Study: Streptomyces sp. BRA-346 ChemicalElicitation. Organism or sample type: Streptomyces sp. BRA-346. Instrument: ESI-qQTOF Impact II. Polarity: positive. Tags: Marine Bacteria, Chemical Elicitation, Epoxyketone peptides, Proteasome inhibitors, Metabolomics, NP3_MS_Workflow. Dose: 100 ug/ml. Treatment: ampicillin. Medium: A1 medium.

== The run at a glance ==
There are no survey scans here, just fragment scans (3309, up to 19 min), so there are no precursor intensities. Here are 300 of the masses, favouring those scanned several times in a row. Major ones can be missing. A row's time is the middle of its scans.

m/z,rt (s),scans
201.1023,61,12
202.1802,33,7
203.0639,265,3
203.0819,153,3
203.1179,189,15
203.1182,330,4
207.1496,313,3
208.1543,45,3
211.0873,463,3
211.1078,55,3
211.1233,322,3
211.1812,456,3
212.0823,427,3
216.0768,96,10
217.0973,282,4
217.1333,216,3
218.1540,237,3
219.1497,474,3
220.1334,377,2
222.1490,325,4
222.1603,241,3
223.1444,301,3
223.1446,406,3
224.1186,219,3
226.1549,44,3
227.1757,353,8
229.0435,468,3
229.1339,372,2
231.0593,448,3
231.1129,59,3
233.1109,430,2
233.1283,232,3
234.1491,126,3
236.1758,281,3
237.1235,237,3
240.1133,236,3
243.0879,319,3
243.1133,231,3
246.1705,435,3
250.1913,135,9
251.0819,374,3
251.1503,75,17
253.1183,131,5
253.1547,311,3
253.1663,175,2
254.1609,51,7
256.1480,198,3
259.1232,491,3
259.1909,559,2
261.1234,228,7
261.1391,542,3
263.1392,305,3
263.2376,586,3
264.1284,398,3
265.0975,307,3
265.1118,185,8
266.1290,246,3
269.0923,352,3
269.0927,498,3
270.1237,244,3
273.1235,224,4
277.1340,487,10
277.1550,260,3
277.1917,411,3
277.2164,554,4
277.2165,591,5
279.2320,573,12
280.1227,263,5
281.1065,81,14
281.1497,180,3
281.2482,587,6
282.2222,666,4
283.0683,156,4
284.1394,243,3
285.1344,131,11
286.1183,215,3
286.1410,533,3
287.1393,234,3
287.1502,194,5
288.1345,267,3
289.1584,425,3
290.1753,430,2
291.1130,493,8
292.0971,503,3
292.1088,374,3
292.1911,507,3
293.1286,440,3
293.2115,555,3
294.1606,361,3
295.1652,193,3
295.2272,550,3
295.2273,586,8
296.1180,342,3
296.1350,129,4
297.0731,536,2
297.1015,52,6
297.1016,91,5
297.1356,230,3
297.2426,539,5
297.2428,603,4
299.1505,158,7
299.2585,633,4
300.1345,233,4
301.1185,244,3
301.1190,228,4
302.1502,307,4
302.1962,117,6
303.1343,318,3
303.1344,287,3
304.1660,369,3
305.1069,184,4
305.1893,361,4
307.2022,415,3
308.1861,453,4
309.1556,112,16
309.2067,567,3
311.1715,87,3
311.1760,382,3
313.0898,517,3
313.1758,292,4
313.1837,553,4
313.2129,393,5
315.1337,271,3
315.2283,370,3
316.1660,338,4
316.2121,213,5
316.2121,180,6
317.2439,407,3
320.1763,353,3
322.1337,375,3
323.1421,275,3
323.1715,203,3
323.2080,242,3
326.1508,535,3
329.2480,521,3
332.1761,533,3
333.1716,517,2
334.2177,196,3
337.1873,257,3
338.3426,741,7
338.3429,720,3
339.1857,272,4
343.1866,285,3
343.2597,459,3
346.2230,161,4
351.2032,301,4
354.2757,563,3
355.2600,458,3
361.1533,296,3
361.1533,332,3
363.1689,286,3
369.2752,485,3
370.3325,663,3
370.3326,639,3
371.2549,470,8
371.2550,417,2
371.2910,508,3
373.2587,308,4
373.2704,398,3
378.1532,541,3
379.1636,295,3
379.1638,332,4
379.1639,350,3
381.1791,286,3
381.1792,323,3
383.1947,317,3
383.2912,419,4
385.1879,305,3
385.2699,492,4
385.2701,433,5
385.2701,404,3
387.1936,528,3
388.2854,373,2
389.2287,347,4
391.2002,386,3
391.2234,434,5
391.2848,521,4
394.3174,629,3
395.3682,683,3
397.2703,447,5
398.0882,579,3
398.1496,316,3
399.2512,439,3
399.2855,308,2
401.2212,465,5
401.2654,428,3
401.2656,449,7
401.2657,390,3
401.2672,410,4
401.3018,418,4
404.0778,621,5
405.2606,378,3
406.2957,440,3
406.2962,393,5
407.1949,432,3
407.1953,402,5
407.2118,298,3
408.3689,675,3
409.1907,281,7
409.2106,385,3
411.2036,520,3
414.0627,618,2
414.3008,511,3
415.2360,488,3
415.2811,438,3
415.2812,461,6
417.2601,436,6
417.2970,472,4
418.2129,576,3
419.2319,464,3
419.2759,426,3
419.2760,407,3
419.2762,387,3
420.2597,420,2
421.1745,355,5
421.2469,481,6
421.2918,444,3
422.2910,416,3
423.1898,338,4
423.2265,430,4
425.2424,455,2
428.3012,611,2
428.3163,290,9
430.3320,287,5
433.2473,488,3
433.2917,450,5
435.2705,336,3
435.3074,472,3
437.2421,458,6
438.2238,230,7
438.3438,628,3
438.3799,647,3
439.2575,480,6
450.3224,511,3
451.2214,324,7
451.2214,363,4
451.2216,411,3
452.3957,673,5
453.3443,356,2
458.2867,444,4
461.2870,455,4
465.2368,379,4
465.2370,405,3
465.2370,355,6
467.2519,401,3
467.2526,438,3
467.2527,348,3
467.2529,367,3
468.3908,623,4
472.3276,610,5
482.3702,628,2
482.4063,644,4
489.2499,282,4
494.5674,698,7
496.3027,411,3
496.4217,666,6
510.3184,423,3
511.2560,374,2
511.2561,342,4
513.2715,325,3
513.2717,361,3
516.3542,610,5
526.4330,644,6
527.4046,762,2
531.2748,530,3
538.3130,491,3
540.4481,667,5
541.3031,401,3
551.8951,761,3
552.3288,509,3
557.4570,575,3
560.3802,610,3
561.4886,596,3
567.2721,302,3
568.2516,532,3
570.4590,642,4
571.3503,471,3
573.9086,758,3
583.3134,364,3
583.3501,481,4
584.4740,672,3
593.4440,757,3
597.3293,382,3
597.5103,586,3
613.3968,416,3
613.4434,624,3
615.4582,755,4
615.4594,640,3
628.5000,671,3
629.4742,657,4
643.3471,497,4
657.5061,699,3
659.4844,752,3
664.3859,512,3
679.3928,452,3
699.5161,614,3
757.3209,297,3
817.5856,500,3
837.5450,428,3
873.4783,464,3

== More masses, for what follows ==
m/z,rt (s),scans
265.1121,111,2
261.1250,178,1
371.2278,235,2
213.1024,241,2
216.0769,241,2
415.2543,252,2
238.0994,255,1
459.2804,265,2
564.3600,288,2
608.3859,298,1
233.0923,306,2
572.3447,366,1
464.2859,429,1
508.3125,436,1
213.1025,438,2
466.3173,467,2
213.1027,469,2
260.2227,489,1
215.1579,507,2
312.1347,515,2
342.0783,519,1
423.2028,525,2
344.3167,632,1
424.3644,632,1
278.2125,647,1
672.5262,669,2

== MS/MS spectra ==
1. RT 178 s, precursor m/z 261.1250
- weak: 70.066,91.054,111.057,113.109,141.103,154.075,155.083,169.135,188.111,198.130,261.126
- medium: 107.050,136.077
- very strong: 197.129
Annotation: [M+H]+ of C14H16N2O3. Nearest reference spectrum cyclo(tyrosyl-prolyl), O=C1C(Cc2ccc(O)cc2)N=C(O)C2CCCN12; the fit is partial, so an isomer is as likely. (Organic acids and derivatives / Carboxylic acids and derivatives).
Annotated peaks:
- 70.066 C4H8N+
- 107.050 C7H7O+
- 136.077 C8H10NO+
- 141.103 C7H13N2O+
- 155.083 C7H11N2O2+
- 261.126 precursor

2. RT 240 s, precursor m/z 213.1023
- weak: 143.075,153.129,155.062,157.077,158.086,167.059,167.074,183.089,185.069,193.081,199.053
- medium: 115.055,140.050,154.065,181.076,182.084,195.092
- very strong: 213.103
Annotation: [M+H]+ of C13H12N2O; best candidate, uncertain: 2-(9H-beta-Carbolin-1-yl)ethanol, OCCc1nccc2c1[nH]c1ccccc12.
Annotated peaks:
- 115.055 C9H7+
- 140.050 C10H6N+
- 154.065 C11H8N+
- 155.062 C10H7N2+
- 157.077 C10H9N2+
- 167.074 C12H9N+•
- 181.076 C12H9N2+
- 182.084 C12H10N2+•
- 195.092 C13H11N2+
- 213.103 precursor
Candidates for C13H12N2O [M+H]+, with the chance of each:
- 2-(9H-beta-Carbolin-1-yl)ethanol, OCCc1nccc2c1[nH]c1ccccc12 0.51
- none of these 0.49

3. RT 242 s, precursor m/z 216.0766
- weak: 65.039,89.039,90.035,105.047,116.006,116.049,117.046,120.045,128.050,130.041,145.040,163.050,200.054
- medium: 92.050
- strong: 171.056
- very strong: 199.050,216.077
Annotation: [M+H]+ of C11H9N3O2; best candidate, uncertain: 3-(4-oxo-3H-quinazolin-2-yl)prop-2-enamide, NC(=O)C=Cc1nc2ccccc2c(=O)[nH]1. Class: Diazanaphthalenes.
Annotated peaks:
- 89.039 C7H5+
- 90.035 C6H4N+
- 92.050 C6H6N+
- 116.049 C8H6N+
- 120.045 C7H6NO+
- 130.041 C7H4N3+
- 171.056 C10H7N2O+
- 199.050 C11H7N2O2+
- 216.077 precursor
Candidates for C11H9N3O2 [M+H]+, with the chance of each:
- 3-(4-oxo-3H-quinazolin-2-yl)prop-2-enamide, NC(=O)C=Cc1nc2ccccc2c(=O)[nH]1 0.54
- 3-(4-oxoquinazolin-3-yl)prop-2-enamide, NC(=O)C=Cn1cnc2ccccc2c1=O 0.06
- N-[(Z)-2-(4-oxo-3H-quinazolin-2-yl)ethenyl]formamide, O=CNC=Cc1nc2ccccc2c(=O)[nH]1 0.03
- none of these 0.37

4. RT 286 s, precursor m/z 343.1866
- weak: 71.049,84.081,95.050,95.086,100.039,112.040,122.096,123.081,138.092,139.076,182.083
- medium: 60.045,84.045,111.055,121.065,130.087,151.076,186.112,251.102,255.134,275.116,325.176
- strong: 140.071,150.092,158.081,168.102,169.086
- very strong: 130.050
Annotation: [M+H]+ of C16H26N2O6; a weak lead is TMC-86A, C=C(C)CC(NC(=O)C(CO)NC(=O)CCC)C(=O)C1(CO)CO1 or something close to it.
Annotated peaks:
- 60.045 C2H6NO+
- 71.049 C4H7O+
- 84.045 C4H6NO+
- 84.081 C5H10N+
- 95.050 C6H7O+
- 95.086 C7H11+
- 100.039 C4H6NO2+
- 112.040 C5H6NO2+
- 121.065 C8H9O+
- 123.081 C8H11O+
- 130.050 C5H8NO3+
- 130.087 C6H12NO2+
- 138.092 C8H12NO+
- 139.076 C8H11O2+
- 140.071 C7H10NO2+
- 150.092 C9H12NO+
- 151.076 C9H11O2+
- 158.081 C7H12NO3+
- 168.102 C9H14NO2+
- 169.086 C9H13O3+
- 186.112 C9H16NO3+
- 255.134 C12H19N2O4+
- 275.116 C15H17NO4+•
- 325.176 C16H25N2O5+
Candidates for C16H26N2O6 [M+H]+, with the chance of each:
- TMC-86A, C=C(C)CC(NC(=O)C(CO)NC(=O)CCC)C(=O)C1(CO)CO1 0.26
- C=C(C)CC(NC(=O)C(CO)NC(=O)CCC)C(=O)C1OC1CO 0.14
- none of these 0.60

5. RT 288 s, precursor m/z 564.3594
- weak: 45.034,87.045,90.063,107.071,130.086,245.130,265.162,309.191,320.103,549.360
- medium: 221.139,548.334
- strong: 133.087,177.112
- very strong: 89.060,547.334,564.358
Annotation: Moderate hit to dodecaethylene glycol, OCCOCCOCCOCCOCCOCCOCCOCCOCCOCCOCCOCCO; C24H50O13 as [M+NH4]+. The formula is firmer than the structure. Compound class: Organooxygen compounds.
Annotated peaks:
- 87.045 C4H7O2+
- 89.060 C4H9O2+
- 133.087 C6H13O3+
- 177.112 C8H17O4+
- 221.139 C10H21O5+
- 309.191 C14H29O7+
- 547.334 C24H51O13+
- 564.358 precursor

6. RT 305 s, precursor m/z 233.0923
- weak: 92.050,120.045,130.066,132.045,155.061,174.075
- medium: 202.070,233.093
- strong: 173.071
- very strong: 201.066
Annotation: [M+H]+ of C12H12N2O3; best candidate, uncertain: methyl 3-(4-oxo-3H-quinazolin-2-yl)propanoate, COC(=O)CCc1nc2ccccc2c(=O)[nH]1. Class: Diazanaphthalenes.
Annotated peaks:
- 92.050 C6H6N+
- 132.045 C8H6NO+
- 173.071 C10H9N2O+
- 201.066 C11H9N2O2+
- 233.093 precursor
Candidates for C12H12N2O3 [M+H]+, with the chance of each:
- methyl 3-(4-oxo-3H-quinazolin-2-yl)propanoate, COC(=O)CCc1nc2ccccc2c(=O)[nH]1 0.61
- none of these 0.39

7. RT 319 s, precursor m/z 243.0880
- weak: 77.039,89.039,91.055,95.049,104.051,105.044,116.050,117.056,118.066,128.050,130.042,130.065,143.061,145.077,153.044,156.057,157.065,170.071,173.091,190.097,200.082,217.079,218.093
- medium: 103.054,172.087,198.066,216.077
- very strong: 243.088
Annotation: [M+H]+, C12H10N4O2, Cc1cc2nc3[nH]c(=O)[nH]c(=O)c3nc2cc1C, lumichrome [level 2].
Annotated peaks:
- 91.055 C7H7+
- 95.049 C6H7O+
- 103.054 C8H7+
- 116.050 C8H6N+
- 118.066 C8H8N+
- 130.065 C9H8N+
- 143.061 C9H7N2+
- 145.077 C9H9N2+
- 170.071 C10H8N3+
- 172.087 C10H10N3+
- 198.066 C11H8N3O+
- 200.082 C11H10N3O+
- 216.077 C11H10N3O2+
- 243.088 precursor

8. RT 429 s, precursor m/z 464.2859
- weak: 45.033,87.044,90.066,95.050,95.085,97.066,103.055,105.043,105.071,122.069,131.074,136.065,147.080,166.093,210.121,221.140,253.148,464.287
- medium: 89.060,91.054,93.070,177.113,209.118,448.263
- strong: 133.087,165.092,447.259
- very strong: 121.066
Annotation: [M+NH4]+ of C22H38O9; best candidate, uncertain: OCCOCCOCCOCCOCCOCCOCCOCCOc1ccccc1. Class: Phenol ethers.
Annotated peaks:
- 89.060 C4H9O2+
- 91.054 C7H7+
- 93.070 C7H9+
- 95.050 C6H7O+
- 103.055 C8H7+
- 121.066 C8H9O+
- 133.087 C6H13O3+
- 165.092 C10H13O2+
- 177.113 C8H17O4+
- 209.118 C12H17O3+
- 447.259 C22H39O9+
- 464.287 precursor
Candidates for C22H38O9 [M+NH4]+, with the chance of each:
- OCCOCCOCCOCCOCCOCCOCCOCCOc1ccccc1 0.66
- none of these 0.34

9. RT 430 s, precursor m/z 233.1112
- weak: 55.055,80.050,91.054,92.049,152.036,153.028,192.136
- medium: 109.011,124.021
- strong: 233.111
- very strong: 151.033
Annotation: [M+H]+ of C13H16N2S, probably N-Cyclohexyl-1,3-benzothiazol-2-amine, c1ccc2sc(NC3CCCCC3)nc2c1. Class: Benzothiazoles.
Annotated peaks:
- 109.011 C6H5S+
- 124.021 C6H6NS+
- 151.033 C7H7N2S+
- 233.111 precursor
Candidates for C13H16N2S [M+H]+, with the chance of each:
- N-Cyclohexyl-1,3-benzothiazol-2-amine, c1ccc2sc(NC3CCCCC3)nc2c1 0.77
- none of these 0.23

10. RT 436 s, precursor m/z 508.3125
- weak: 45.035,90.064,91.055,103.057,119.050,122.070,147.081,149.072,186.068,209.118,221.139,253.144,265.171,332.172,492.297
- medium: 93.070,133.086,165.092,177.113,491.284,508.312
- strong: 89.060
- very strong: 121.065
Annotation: [M+NH4]+ of C24H42O10, probably OCCOCCOCCOCCOCCOCCOCCOCCOCCOc1ccccc1. Class: Phenol ethers.
Annotated peaks:
- 45.035 C2H5O+
- 89.060 C4H9O2+
- 91.055 C7H7+
- 93.070 C7H9+
- 121.065 C8H9O+
- 133.086 C6H13O3+
- 147.081 C10H11O+
- 165.092 C10H13O2+
- 177.113 C8H17O4+
- 209.118 C12H17O3+
- 221.139 C10H21O5+
- 508.312 precursor
Candidates for C24H42O10 [M+NH4]+, with the chance of each:
- OCCOCCOCCOCCOCCOCCOCCOCCOCCOc1ccccc1 0.75
- none of these 0.25

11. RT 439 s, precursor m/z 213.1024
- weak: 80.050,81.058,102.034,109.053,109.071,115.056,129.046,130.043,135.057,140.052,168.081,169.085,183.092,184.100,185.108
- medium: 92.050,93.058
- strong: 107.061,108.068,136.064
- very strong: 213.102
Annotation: [M+H]+ of C13H12N2O, probably N-(4-anilinophenyl)formamide, O=CNc1ccc(Nc2ccccc2)cc1. Class: Benzene and substituted derivatives.
Annotated peaks:
- 80.050 C5H6N+
- 92.050 C6H6N+
- 93.058 C6H7N+•
- 107.061 C6H7N2+
- 108.068 C6H8N2+•
- 135.057 C7H7N2O+
- 136.064 C7H8N2O+•
- 168.081 C12H10N+
- 183.092 C12H11N2+
- 185.108 C12H13N2+
- 213.102 precursor
Candidates for C13H12N2O [M+H]+, with the chance of each:
- N-(4-anilinophenyl)formamide, O=CNc1ccc(Nc2ccccc2)cc1 0.74
- none of these 0.26

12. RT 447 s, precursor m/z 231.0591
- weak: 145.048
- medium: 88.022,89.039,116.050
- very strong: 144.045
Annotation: [M+H]+ of C12H10N2OS; best candidate, uncertain: 3-(4,5-dihydro-1,3-thiazole-2-carbonyl)-1H-indole, O=C(C1=NCCS1)c1c[nH]c2ccccc12. Class: Indoles and derivatives.
Annotated peaks:
- 88.022 C3H6NS+
- 89.039 C7H5+
- 116.050 C8H6N+
- 144.045 C9H6NO+
Candidates for C12H10N2OS [M+H]+, with the chance of each:
- 3-(4,5-dihydro-1,3-thiazole-2-carbonyl)-1H-indole, O=C(C1=NCCS1)c1c[nH]c2ccccc12 0.56
- none of these 0.44

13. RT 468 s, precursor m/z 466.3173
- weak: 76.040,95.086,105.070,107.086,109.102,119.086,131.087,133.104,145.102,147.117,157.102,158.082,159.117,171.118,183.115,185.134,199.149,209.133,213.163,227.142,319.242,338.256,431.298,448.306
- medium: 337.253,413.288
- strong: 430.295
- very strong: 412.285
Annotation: [M+H]+ of glycocholic acid (C26H43NO6); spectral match. CC(CCC(=O)NCC(=O)O)C1CCC2C3C(O)CC4CC(O)CCC4(C)C3CC(O)C12C.
Annotated peaks:
- 76.040 C2H6NO2+
- 95.086 C7H11+
- 105.070 C8H9+
- 107.086 C8H11+
- 109.102 C8H13+
- 119.086 C9H11+
- 145.102 C11H13+
- 147.117 C11H15+
- 157.102 C12H13+
- 158.082 C7H12NO3+
- 159.117 C12H15+
- 171.118 C13H15+
- 185.134 C14H17+
- 199.149 C15H19+
- 209.133 C16H17+
- 319.242 C24H31+
- 337.253 C24H33O+
- 430.295 C26H40NO4+
- 448.306 C26H42NO5+

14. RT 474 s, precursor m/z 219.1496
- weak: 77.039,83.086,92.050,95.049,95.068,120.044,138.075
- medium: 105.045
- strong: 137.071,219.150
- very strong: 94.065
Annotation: [M+H]+ of C13H18N2O, probably 1-cyclohexyl-3-phenylurea, O=C(Nc1ccccc1)NC1CCCCC1. Class: Benzene and substituted derivatives.
Annotated peaks:
- 94.065 C6H8N+
- 95.049 C6H7O+
- 105.045 C6H5N2+
- 137.071 C7H9N2O+
- 219.150 precursor
Candidates for C13H18N2O [M+H]+, with the chance of each:
- 1-cyclohexyl-3-phenylurea, O=C(Nc1ccccc1)NC1CCCCC1 0.76
- none of these 0.24

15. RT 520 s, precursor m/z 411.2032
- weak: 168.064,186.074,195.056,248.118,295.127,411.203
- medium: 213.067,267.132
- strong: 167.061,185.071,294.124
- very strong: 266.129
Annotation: Likely CC(C)C(NC(=O)C(NC(=O)c1cc2c(cn1)[nH]c1ccccc12)C(C)C)C(=O)O or a close isomer (C22H26N4O4, [M+H]+). Class: Carboxylic acids and derivatives.
Annotated peaks:
- 167.061 C11H7N2+
- 185.071 C11H9N2O+
- 213.067 C12H9N2O2+
- 248.118 C16H14N3+
- 266.129 C16H16N3O+
- 294.124 C17H16N3O2+
- 411.203 precursor

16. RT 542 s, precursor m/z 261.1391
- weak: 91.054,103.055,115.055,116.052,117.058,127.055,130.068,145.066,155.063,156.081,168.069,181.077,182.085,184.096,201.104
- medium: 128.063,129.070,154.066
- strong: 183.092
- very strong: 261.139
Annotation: [M+H]+ of C18H16N2; a weak lead is 2,5-dibenzylpyrazine, c1ccc(Cc2cnc(Cc3ccccc3)cn2)cc1 or something close to it.
Annotated peaks:
- 91.054 C7H7+
- 103.055 C8H7+
- 115.055 C9H7+
- 117.058 C8H7N+•
- 128.063 C10H8+•
- 129.070 C10H9+
- 154.066 C11H8N+
- 156.081 C11H10N+
- 183.092 C12H11N2+
- 261.139 precursor
Candidates for C18H16N2 [M+H]+, with the chance of each:
- 2,5-dibenzylpyrazine, c1ccc(Cc2cnc(Cc3ccccc3)cn2)cc1 0.37
- 4,6-dibenzylpyrimidine, c1ccc(Cc2cc(Cc3ccccc3)ncn2)cc1 0.04
- none of these 0.59

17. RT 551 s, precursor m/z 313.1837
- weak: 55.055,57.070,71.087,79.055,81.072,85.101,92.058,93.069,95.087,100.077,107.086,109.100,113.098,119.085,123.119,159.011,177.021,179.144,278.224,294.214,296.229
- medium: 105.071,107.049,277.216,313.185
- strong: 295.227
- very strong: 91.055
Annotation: Likely 4-undecylbenzenesulfonic acid, CCCCCCCCCCCc1ccc(S(=O)(=O)O)cc1 or a close isomer (C17H28O3S, [M+H]+). Class: Benzene and substituted derivatives. A better scan would help confirm this.
Annotated peaks:
- 57.070 C4H9+
- 79.055 C6H7+
- 91.055 C7H7+
- 93.069 C7H9+
- 95.087 C7H11+
- 105.071 C8H9+
- 107.049 C7H7O+
- 119.085 C9H11+
- 313.185 precursor

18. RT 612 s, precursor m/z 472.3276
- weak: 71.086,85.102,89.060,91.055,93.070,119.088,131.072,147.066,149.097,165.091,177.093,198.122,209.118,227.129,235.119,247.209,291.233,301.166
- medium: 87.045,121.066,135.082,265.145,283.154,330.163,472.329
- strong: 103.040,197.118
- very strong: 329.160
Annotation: [M+NH4]+ of C25H42O7; a weak lead is CCCCCCCCCc1ccc(OCCOCCOCCOCCOCC(=O)O)cc1 or something close to it.
Annotated peaks:
- 71.086 C5H11+
- 85.102 C6H13+
- 87.045 C4H7O2+
- 91.055 C7H7+
- 103.040 C4H7O3+
- 121.066 C8H9O+
- 131.072 C6H11O3+
- 135.082 C9H11O+
- 147.066 C6H11O4+
- 165.091 C10H13O2+
- 197.118 C11H17O3+
- 209.118 C12H17O3+
- 235.119 C10H19O6+
- 283.154 C15H23O5+
- 291.233 C19H31O2+
- 329.160 C16H25O7+
- 472.329 precursor
Candidates for C25H42O7 [M+NH4]+, with the chance of each:
- CCCCCCCCCc1ccc(OCCOCCOCCOCCOCC(=O)O)cc1 0.21
- CCC(C)CCC(CC)c1ccc(OCCOCCOCCOCCOCC(=O)O)cc1 0.09
- CCCCCCC(C)(C)c1ccc(OCCOCCOCCOCCOCC(=O)O)cc1 (in silico) 0.05
- none of these 0.65

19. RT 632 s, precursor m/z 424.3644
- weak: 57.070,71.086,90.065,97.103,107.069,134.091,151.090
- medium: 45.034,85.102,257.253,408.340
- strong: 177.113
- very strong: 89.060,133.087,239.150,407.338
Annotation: Likely Laureth-5, CCCCCCCCCCCCOCCOCCOCCOCCOCCO or a close isomer (C22H46O6, [M+NH4]+). Class: Organooxygen compounds.
Annotated peaks:
- 45.034 C2H5O+
- 57.070 C4H9+
- 71.086 C5H11+
- 85.102 C6H13+
- 97.103 C7H13+
- 239.150 C10H23O6+
- 407.338 C22H47O6+

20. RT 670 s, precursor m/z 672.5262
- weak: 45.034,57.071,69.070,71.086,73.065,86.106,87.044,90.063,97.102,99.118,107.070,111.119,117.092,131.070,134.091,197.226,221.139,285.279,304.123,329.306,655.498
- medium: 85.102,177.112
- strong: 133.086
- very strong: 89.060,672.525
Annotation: [M+NH4]+ of C34H70O11; a weak lead is CCCCCCCCCCCCCCOCCOCCOCCOCCOCCOCCOCCOCCOCCOCCO or something close to it. Class: Organooxygen compounds.
Annotated peaks:
- 45.034 C2H5O+
- 57.071 C4H9+
- 71.086 C5H11+
- 73.065 C4H9O+
- 85.102 C6H13+
- 87.044 C4H7O2+
- 89.060 C4H9O2+
- 99.118 C7H15+
- 133.086 C6H13O3+
- 177.112 C8H17O4+
- 672.525 precursor

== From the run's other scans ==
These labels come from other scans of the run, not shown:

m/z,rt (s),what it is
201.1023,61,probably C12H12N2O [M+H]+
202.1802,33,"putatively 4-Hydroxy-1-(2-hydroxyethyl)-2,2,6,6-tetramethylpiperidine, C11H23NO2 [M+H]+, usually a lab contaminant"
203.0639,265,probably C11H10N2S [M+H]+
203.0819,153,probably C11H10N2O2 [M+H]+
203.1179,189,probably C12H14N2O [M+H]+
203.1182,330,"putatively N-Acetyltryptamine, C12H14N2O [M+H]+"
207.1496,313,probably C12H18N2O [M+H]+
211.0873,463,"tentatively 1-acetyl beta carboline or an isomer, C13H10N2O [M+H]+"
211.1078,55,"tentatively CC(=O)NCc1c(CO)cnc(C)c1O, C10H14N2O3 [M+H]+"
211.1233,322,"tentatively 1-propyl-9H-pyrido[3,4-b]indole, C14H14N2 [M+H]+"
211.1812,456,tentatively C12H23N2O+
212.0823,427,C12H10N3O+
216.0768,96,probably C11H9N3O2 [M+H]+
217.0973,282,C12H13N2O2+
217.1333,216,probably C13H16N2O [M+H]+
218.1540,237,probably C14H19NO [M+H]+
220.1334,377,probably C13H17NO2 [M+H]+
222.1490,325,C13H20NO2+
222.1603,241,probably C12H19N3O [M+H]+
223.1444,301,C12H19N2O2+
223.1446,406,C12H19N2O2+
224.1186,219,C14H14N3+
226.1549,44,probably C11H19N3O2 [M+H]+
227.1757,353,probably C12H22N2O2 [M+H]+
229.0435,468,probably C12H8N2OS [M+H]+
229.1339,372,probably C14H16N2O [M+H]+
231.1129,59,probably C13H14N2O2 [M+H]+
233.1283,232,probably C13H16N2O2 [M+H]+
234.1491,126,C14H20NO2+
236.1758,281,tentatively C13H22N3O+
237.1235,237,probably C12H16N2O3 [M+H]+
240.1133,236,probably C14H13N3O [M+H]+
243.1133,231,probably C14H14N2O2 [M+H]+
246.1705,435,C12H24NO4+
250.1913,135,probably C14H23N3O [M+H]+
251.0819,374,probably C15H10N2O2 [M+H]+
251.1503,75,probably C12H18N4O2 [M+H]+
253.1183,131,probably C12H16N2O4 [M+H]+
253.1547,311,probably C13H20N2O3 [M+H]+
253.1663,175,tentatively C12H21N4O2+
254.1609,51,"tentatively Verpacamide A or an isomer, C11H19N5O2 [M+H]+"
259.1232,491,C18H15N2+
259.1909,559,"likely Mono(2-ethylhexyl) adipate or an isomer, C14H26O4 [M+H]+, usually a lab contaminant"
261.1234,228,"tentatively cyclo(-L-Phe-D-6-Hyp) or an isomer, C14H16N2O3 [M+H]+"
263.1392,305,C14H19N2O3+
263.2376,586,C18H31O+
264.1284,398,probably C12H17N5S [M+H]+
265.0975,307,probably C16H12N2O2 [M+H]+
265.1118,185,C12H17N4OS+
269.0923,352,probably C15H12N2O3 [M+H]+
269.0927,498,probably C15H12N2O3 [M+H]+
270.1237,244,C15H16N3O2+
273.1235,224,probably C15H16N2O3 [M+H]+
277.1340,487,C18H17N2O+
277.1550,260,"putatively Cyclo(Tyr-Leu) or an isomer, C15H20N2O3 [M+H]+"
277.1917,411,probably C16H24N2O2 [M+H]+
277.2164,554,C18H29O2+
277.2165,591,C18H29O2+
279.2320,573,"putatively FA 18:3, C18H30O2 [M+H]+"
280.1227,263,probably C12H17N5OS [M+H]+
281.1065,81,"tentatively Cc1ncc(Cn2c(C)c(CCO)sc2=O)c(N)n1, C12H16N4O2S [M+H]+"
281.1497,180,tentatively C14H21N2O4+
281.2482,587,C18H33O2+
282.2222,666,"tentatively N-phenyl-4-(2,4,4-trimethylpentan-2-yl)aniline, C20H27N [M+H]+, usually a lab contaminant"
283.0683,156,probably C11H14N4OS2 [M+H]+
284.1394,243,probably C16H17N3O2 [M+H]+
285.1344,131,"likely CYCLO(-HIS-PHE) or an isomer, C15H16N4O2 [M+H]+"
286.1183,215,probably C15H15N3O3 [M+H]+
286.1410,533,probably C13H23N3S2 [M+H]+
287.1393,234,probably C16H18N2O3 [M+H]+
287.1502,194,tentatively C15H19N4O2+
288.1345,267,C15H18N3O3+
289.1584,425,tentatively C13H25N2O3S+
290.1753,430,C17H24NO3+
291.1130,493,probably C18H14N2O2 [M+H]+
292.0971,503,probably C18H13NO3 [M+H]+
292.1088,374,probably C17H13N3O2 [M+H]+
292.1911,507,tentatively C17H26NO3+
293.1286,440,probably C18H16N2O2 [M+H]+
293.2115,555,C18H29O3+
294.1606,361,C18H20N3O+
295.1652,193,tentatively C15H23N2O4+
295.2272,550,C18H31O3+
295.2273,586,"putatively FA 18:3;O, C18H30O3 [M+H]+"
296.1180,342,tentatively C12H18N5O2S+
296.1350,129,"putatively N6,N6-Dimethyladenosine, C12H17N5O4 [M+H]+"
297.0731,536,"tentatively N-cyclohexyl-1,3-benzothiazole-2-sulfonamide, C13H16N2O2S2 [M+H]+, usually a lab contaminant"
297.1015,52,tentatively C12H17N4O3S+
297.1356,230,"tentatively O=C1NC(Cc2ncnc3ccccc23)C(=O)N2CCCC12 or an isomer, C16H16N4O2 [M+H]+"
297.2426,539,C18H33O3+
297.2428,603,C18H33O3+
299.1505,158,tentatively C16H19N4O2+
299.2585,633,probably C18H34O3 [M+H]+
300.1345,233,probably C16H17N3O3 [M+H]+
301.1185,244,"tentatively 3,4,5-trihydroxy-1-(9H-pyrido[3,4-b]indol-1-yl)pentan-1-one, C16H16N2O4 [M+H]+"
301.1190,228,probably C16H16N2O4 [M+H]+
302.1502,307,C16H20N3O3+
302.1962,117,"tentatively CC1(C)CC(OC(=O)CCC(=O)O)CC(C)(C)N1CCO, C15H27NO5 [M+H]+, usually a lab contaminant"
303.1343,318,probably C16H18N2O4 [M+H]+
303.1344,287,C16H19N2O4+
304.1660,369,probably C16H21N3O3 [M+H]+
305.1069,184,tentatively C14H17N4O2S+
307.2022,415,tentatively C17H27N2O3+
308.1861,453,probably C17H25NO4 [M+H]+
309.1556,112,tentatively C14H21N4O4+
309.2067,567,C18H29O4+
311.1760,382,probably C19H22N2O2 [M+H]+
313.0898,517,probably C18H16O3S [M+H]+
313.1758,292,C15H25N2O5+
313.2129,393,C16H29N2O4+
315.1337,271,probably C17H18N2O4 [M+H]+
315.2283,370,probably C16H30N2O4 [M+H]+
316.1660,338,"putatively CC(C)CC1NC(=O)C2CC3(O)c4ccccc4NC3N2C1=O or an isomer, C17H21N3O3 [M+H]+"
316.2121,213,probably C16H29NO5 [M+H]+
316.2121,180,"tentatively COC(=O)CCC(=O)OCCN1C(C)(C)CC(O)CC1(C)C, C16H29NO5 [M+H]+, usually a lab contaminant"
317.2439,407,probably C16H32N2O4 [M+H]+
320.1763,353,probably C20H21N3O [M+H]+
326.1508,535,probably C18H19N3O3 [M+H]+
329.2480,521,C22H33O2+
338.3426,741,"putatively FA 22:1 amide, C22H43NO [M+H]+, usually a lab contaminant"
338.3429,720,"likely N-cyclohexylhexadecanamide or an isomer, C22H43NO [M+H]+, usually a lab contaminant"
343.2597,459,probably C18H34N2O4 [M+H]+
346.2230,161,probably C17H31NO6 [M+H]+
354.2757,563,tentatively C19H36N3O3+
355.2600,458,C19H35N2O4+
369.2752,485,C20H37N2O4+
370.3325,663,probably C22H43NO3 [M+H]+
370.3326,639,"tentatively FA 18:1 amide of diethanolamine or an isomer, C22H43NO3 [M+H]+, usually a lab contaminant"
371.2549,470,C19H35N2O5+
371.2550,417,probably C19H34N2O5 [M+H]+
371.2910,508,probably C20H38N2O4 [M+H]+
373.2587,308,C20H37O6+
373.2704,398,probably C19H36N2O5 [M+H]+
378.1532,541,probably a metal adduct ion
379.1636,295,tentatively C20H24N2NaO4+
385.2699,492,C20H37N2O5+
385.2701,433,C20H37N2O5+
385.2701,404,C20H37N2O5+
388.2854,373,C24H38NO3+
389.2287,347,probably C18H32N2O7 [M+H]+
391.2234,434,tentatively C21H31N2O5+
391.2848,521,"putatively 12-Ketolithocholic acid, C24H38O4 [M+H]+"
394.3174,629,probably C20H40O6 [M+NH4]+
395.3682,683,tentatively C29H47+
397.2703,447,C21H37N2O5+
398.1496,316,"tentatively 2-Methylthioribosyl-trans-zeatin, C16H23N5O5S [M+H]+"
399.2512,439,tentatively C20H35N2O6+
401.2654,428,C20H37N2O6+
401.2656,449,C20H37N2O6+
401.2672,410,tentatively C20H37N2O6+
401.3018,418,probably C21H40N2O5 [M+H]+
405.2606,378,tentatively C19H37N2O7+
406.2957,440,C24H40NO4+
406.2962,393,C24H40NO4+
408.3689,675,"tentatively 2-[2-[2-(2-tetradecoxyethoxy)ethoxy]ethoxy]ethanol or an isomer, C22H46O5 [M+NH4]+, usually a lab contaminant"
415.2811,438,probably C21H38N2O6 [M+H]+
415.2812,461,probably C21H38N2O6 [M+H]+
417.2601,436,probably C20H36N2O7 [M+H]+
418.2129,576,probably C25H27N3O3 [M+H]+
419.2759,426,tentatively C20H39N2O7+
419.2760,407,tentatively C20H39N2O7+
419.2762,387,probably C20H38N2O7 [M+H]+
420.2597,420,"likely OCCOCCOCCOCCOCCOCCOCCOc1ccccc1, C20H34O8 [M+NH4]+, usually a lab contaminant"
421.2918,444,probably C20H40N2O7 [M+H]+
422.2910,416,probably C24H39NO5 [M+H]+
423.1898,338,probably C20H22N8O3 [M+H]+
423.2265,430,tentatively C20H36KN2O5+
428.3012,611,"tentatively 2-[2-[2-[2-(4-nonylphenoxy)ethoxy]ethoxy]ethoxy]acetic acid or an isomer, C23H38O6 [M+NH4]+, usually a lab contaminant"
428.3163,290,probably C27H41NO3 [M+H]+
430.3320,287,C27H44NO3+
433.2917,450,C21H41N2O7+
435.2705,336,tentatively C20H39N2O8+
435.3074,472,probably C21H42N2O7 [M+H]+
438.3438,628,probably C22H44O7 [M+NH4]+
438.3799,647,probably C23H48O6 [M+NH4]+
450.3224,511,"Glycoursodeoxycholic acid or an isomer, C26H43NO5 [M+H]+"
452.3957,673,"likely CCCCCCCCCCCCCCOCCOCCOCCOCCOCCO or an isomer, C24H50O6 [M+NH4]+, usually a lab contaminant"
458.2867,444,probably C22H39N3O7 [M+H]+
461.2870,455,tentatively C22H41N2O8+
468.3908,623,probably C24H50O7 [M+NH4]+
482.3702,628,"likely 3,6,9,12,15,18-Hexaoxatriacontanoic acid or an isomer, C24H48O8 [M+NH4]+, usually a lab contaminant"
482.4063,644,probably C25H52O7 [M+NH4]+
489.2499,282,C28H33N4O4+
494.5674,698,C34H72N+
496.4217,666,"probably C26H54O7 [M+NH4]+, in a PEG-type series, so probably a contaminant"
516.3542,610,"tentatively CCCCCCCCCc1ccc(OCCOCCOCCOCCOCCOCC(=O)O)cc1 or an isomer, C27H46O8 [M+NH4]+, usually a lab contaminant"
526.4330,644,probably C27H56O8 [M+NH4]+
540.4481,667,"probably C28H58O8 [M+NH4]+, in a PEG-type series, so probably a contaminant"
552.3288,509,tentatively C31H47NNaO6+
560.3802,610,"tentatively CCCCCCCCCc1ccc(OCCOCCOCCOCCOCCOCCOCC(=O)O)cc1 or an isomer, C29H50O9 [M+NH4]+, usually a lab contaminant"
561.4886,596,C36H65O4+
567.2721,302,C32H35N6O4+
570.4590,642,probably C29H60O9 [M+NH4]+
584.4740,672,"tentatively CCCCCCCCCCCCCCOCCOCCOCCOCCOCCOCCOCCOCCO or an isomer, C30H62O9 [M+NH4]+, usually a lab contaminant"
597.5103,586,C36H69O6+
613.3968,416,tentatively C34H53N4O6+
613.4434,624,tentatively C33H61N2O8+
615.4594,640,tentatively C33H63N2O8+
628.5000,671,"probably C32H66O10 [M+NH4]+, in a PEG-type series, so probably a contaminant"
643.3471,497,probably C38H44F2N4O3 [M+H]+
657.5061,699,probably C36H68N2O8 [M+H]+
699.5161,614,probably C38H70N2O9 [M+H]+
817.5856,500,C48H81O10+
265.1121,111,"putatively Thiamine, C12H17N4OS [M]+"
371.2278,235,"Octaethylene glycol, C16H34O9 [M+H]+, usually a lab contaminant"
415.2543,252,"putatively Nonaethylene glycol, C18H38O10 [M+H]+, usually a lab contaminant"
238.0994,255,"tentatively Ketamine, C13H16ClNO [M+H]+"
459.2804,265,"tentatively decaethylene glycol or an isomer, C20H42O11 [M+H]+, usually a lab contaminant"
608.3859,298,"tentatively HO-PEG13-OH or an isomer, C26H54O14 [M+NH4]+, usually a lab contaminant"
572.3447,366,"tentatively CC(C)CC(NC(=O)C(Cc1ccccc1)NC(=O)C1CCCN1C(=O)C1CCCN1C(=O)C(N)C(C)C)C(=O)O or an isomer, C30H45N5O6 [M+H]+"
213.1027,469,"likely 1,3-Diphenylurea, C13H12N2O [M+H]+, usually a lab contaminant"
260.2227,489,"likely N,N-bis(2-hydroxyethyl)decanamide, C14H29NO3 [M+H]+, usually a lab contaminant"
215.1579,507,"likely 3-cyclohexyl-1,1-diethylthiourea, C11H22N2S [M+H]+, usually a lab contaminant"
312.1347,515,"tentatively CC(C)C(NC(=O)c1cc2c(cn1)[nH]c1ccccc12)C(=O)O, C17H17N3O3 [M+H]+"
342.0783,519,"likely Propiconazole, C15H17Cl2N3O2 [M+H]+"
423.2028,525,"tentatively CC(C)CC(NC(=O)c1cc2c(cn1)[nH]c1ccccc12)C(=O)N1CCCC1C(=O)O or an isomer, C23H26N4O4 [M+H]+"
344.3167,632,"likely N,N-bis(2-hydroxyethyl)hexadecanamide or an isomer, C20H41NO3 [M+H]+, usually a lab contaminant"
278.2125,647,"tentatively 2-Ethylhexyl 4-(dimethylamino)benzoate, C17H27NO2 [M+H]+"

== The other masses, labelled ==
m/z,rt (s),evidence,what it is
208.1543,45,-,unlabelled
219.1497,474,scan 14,"likely 1-cyclohexyl-3-phenylurea, C13H18N2O [M+H]+"
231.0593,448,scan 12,"tentatively 3-(4,5-dihydro-1,3-thiazole-2-carbonyl)-1H-indole, C12H10N2OS [M+H]+"
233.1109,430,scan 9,"likely N-Cyclohexyl-1,3-benzothiazol-2-amine, C13H16N2S [M+H]+, usually a lab contaminant"
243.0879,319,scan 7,"putatively lumichrome, C12H10N4O2 [M+H]+"
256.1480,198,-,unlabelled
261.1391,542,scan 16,"tentatively 2,5-dibenzylpyrazine or an isomer, C18H16N2 [M+H]+"
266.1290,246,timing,probably [M+H-H2O]+ of the molecule that gives 284.1394 (C16H17N3O2)
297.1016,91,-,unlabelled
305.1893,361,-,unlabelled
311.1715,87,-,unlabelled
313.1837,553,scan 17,"likely 4-undecylbenzenesulfonic acid or an isomer, C17H28O3S [M+H]+, usually a lab contaminant"
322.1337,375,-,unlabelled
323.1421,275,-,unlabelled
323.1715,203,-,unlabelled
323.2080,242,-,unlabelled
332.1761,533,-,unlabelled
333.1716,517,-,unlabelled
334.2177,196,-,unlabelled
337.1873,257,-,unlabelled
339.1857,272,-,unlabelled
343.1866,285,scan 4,"tentatively TMC-86A or an isomer, C16H26N2O6 [M+H]+"
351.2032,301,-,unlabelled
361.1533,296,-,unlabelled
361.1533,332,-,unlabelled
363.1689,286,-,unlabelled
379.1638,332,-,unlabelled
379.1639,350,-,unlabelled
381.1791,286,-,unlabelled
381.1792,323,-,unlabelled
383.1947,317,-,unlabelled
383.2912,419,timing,probably [M+H-H2O]+ of the molecule that gives 401.3018 (C21H40N2O5)
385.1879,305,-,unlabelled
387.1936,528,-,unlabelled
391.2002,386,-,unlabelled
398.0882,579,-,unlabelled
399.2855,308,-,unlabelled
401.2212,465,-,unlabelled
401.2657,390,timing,probably [M+H-H2O]+ of the molecule that gives 419.2762 (C20H38N2O7)
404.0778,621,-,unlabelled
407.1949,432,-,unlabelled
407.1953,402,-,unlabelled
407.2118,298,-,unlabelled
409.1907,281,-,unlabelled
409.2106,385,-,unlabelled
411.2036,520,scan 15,"likely CC(C)C(NC(=O)C(NC(=O)c1cc2c(cn1)[nH]c1ccccc12)C(C)C)C(=O)O or an isomer, C22H26N4O4 [M+H]+"
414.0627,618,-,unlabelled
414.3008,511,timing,probably [M+H-2H2O]+ of the molecule that gives 450.3224 (Glycoursodeoxycholic acid or an isomer)
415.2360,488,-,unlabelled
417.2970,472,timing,probably [M+H-H2O]+ of the molecule that gives 435.3074 (C21H42N2O7)
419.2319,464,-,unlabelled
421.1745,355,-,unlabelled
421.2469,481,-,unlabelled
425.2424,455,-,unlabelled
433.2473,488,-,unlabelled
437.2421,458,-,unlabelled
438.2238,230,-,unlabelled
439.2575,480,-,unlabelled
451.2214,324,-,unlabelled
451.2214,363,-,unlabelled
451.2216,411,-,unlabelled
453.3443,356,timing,probably [2M+H]+ of the molecule that gives 227.1757 (C12H22N2O2)
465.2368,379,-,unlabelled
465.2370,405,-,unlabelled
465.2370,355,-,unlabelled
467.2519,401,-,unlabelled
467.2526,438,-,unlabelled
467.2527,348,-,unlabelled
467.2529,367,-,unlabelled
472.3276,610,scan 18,"tentatively CCCCCCCCCc1ccc(OCCOCCOCCOCCOCC(=O)O)cc1 or an isomer, C25H42O7 [M+NH4]+, usually a lab contaminant"
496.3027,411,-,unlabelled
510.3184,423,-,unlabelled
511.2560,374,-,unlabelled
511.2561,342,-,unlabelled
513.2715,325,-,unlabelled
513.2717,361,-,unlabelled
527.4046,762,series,"probably an ethoxylated polymer, one of a series 44.026 Da apart in neutral mass"
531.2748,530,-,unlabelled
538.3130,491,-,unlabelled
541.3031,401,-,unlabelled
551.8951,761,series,"probably an ethoxylated polymer, one of a series 44.026 Da apart in neutral mass"
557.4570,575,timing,probably [2M+H]+ of the molecule that gives 279.2320 (putatively FA 18:3)
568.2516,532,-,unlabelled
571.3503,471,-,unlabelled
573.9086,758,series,"probably an ethoxylated polymer, one of a series 44.026 Da apart in neutral mass"
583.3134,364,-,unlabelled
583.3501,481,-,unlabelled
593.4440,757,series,"probably an ethoxylated polymer, one of a series 44.026 Da apart in neutral mass"
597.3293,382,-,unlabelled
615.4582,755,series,"probably an ethoxylated polymer, one of a series 44.026 Da apart in neutral mass"
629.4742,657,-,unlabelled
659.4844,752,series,"probably an ethoxylated polymer, one of a series 44.026 Da apart in neutral mass"
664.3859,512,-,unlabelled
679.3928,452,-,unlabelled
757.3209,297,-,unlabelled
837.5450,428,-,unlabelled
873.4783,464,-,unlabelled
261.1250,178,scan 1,"tentatively cyclo(tyrosyl-prolyl) or an isomer, C14H16N2O3 [M+H]+"
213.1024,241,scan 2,"tentatively 2-(9H-beta-Carbolin-1-yl)ethanol, C13H12N2O [M+H]+"
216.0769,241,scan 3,"tentatively 3-(4-oxo-3H-quinazolin-2-yl)prop-2-enamide, C11H9N3O2 [M+H]+"
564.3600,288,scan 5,"tentatively dodecaethylene glycol or an isomer, C24H50O13 [M+NH4]+, usually a lab contaminant"
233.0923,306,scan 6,"tentatively methyl 3-(4-oxo-3H-quinazolin-2-yl)propanoate, C12H12N2O3 [M+H]+"
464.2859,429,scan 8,"tentatively OCCOCCOCCOCCOCCOCCOCCOCCOc1ccccc1, C22H38O9 [M+NH4]+, usually a lab contaminant"
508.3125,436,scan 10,"likely OCCOCCOCCOCCOCCOCCOCCOCCOCCOc1ccccc1, C24H42O10 [M+NH4]+, usually a lab contaminant"
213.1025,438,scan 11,"likely N-(4-anilinophenyl)formamide, C13H12N2O [M+H]+, usually a lab contaminant"
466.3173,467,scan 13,"putatively glycocholic acid, C26H43NO6 [M+H]+"
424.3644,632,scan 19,"likely Laureth-5 or an isomer, C22H46O6 [M+NH4]+, usually a lab contaminant"
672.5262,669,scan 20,"tentatively CCCCCCCCCCCCCCOCCOCCOCCOCCOCCOCCOCCOCCOCCOCCO or an isomer, C34H70O11 [M+NH4]+, usually a lab contaminant"

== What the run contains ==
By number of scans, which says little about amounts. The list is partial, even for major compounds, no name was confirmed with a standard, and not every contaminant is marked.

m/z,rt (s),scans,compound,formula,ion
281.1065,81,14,tentatively Cc1ncc(Cn2c(C)c(CCO)sc2=O)c(N)n1,C12H16N4O2S,[M+H]+
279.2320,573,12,putatively FA 18:3,C18H30O2,[M+H]+
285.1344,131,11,likely CYCLO(-HIS-PHE) or an isomer,C15H16N4O2,[M+H]+
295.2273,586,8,putatively FA 18:3;O,C18H30O3,[M+H]+
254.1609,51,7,tentatively Verpacamide A or an isomer,C11H19N5O2,[M+H]+
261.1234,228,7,tentatively cyclo(-L-Phe-D-6-Hyp) or an isomer,C14H16N2O3,[M+H]+
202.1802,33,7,"putatively 4-Hydroxy-1-(2-hydroxyethyl)-2,2,6,6-tetramethylpiperidine, usually a lab contaminant",C11H23NO2,[M+H]+
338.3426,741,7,"putatively FA 22:1 amide, usually a lab contaminant",C22H43NO,[M+H]+
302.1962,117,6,"tentatively CC1(C)CC(OC(=O)CCC(=O)O)CC(C)(C)N1CCO, usually a lab contaminant",C15H27NO5,[M+H]+
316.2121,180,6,"tentatively COC(=O)CCC(=O)OCCN1C(C)(C)CC(O)CC1(C)C, usually a lab contaminant",C16H29NO5,[M+H]+
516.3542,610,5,"tentatively CCCCCCCCCc1ccc(OCCOCCOCCOCCOCCOCC(=O)O)cc1 or an isomer, usually a lab contaminant",C27H46O8,[M+NH4]+
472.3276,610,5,"tentatively CCCCCCCCCc1ccc(OCCOCCOCCOCCOCC(=O)O)cc1 or an isomer, usually a lab contaminant",C25H42O7,[M+NH4]+
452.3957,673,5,"likely CCCCCCCCCCCCCCOCCOCCOCCOCCOCCO or an isomer, usually a lab contaminant",C24H50O6,[M+NH4]+
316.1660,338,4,putatively CC(C)CC1NC(=O)C2CC3(O)c4ccccc4NC3N2C1=O or an isomer,C17H21N3O3,[M+H]+
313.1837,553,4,"likely 4-undecylbenzenesulfonic acid or an isomer, usually a lab contaminant",C17H28O3S,[M+H]+
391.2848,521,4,putatively 12-Ketolithocholic acid,C24H38O4,[M+H]+
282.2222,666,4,"tentatively N-phenyl-4-(2,4,4-trimethylpentan-2-yl)aniline, usually a lab contaminant",C20H27N,[M+H]+
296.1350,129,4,"putatively N6,N6-Dimethyladenosine",C12H17N5O4,[M+H]+
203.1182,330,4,putatively N-Acetyltryptamine,C12H14N2O,[M+H]+
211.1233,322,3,"tentatively 1-propyl-9H-pyrido[3,4-b]indole",C14H14N2,[M+H]+
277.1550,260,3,putatively Cyclo(Tyr-Leu) or an isomer,C15H20N2O3,[M+H]+
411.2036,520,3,likely CC(C)C(NC(=O)C(NC(=O)c1cc2c(cn1)[nH]c1ccccc12)C(C)C)C(=O)O or an isomer,C22H26N4O4,[M+H]+
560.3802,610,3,"tentatively CCCCCCCCCc1ccc(OCCOCCOCCOCCOCCOCCOCC(=O)O)cc1 or an isomer, usually a lab contaminant",C29H50O9,[M+NH4]+
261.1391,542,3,"tentatively 2,5-dibenzylpyrazine or an isomer",C18H16N2,[M+H]+
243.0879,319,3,putatively lumichrome,C12H10N4O2,[M+H]+
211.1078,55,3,tentatively CC(=O)NCc1c(CO)cnc(C)c1O,C10H14N2O3,[M+H]+
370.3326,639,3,"tentatively FA 18:1 amide of diethanolamine or an isomer, usually a lab contaminant",C22H43NO3,[M+H]+
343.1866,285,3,tentatively TMC-86A or an isomer,C16H26N2O6,[M+H]+
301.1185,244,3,"tentatively 3,4,5-trihydroxy-1-(9H-pyrido[3,4-b]indol-1-yl)pentan-1-one",C16H16N2O4,[M+H]+
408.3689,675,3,"tentatively 2-[2-[2-(2-tetradecoxyethoxy)ethoxy]ethoxy]ethanol or an isomer, usually a lab contaminant",C22H46O5,[M+NH4]+
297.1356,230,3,tentatively O=C1NC(Cc2ncnc3ccccc23)C(=O)N2CCCC12 or an isomer,C16H16N4O2,[M+H]+
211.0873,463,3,tentatively 1-acetyl beta carboline or an isomer,C13H10N2O,[M+H]+
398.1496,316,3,tentatively 2-Methylthioribosyl-trans-zeatin,C16H23N5O5S,[M+H]+
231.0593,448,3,"tentatively 3-(4,5-dihydro-1,3-thiazole-2-carbonyl)-1H-indole",C12H10N2OS,[M+H]+
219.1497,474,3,likely 1-cyclohexyl-3-phenylurea,C13H18N2O,[M+H]+
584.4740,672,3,"tentatively CCCCCCCCCCCCCCOCCOCCOCCOCCOCCOCCOCCOCCO or an isomer, usually a lab contaminant",C30H62O9,[M+NH4]+
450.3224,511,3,Glycoursodeoxycholic acid or an isomer,C26H43NO5,[M+H]+
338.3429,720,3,"likely N-cyclohexylhexadecanamide or an isomer, usually a lab contaminant",C22H43NO,[M+H]+
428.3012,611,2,"tentatively 2-[2-[2-[2-(4-nonylphenoxy)ethoxy]ethoxy]ethoxy]acetic acid or an isomer, usually a lab contaminant",C23H38O6,[M+NH4]+
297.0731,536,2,"tentatively N-cyclohexyl-1,3-benzothiazole-2-sulfonamide, usually a lab contaminant",C13H16N2O2S2,[M+H]+
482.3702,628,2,"likely 3,6,9,12,15,18-Hexaoxatriacontanoic acid or an isomer, usually a lab contaminant",C24H48O8,[M+NH4]+
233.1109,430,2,"likely N-Cyclohexyl-1,3-benzothiazol-2-amine, usually a lab contaminant",C13H16N2S,[M+H]+
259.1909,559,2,"likely Mono(2-ethylhexyl) adipate or an isomer, usually a lab contaminant",C14H26O4,[M+H]+
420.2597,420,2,"likely OCCOCCOCCOCCOCCOCCOCCOc1ccccc1, usually a lab contaminant",C20H34O8,[M+NH4]+
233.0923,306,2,tentatively methyl 3-(4-oxo-3H-quinazolin-2-yl)propanoate,C12H12N2O3,[M+H]+
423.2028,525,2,tentatively CC(C)CC(NC(=O)c1cc2c(cn1)[nH]c1ccccc12)C(=O)N1CCCC1C(=O)O or an isomer,C23H26N4O4,[M+H]+
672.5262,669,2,"tentatively CCCCCCCCCCCCCCOCCOCCOCCOCCOCCOCCOCCOCCOCCOCCO or an isomer, usually a lab contaminant",C34H70O11,[M+NH4]+
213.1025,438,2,"likely N-(4-anilinophenyl)formamide, usually a lab contaminant",C13H12N2O,[M+H]+
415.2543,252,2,"putatively Nonaethylene glycol, usually a lab contaminant",C18H38O10,[M+H]+
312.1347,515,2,tentatively CC(C)C(NC(=O)c1cc2c(cn1)[nH]c1ccccc12)C(=O)O,C17H17N3O3,[M+H]+
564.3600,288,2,"tentatively dodecaethylene glycol or an isomer, usually a lab contaminant",C24H50O13,[M+NH4]+
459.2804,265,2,"tentatively decaethylene glycol or an isomer, usually a lab contaminant",C20H42O11,[M+H]+
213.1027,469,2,"likely 1,3-Diphenylurea, usually a lab contaminant",C13H12N2O,[M+H]+
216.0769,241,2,tentatively 3-(4-oxo-3H-quinazolin-2-yl)prop-2-enamide,C11H9N3O2,[M+H]+
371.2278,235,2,"Octaethylene glycol, usually a lab contaminant",C16H34O9,[M+H]+
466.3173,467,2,putatively glycocholic acid,C26H43NO6,[M+H]+
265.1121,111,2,putatively Thiamine,C12H17N4OS,[M]+
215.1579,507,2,"likely 3-cyclohexyl-1,1-diethylthiourea, usually a lab contaminant",C11H22N2S,[M+H]+
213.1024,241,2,tentatively 2-(9H-beta-Carbolin-1-yl)ethanol,C13H12N2O,[M+H]+
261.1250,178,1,tentatively cyclo(tyrosyl-prolyl) or an isomer,C14H16N2O3,[M+H]+
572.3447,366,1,tentatively CC(C)CC(NC(=O)C(Cc1ccccc1)NC(=O)C1CCCN1C(=O)C1CCCN1C(=O)C(N)C(C)C)C(=O)O or an isomer,C30H45N5O6,[M+H]+
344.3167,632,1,"likely N,N-bis(2-hydroxyethyl)hexadecanamide or an isomer, usually a lab contaminant",C20H41NO3,[M+H]+
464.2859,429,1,"tentatively OCCOCCOCCOCCOCCOCCOCCOCCOc1ccccc1, usually a lab contaminant",C22H38O9,[M+NH4]+
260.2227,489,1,"likely N,N-bis(2-hydroxyethyl)decanamide, usually a lab contaminant",C14H29NO3,[M+H]+
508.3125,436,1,"likely OCCOCCOCCOCCOCCOCCOCCOCCOCCOc1ccccc1, usually a lab contaminant",C24H42O10,[M+NH4]+
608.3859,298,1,"tentatively HO-PEG13-OH or an isomer, usually a lab contaminant",C26H54O14,[M+NH4]+
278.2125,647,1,tentatively 2-Ethylhexyl 4-(dimethylamino)benzoate,C17H27NO2,[M+H]+
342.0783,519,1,likely Propiconazole,C15H17Cl2N3O2,[M+H]+
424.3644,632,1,"likely Laureth-5 or an isomer, usually a lab contaminant",C22H46O6,[M+NH4]+
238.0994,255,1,tentatively Ketamine,C13H16ClNO,[M+H]+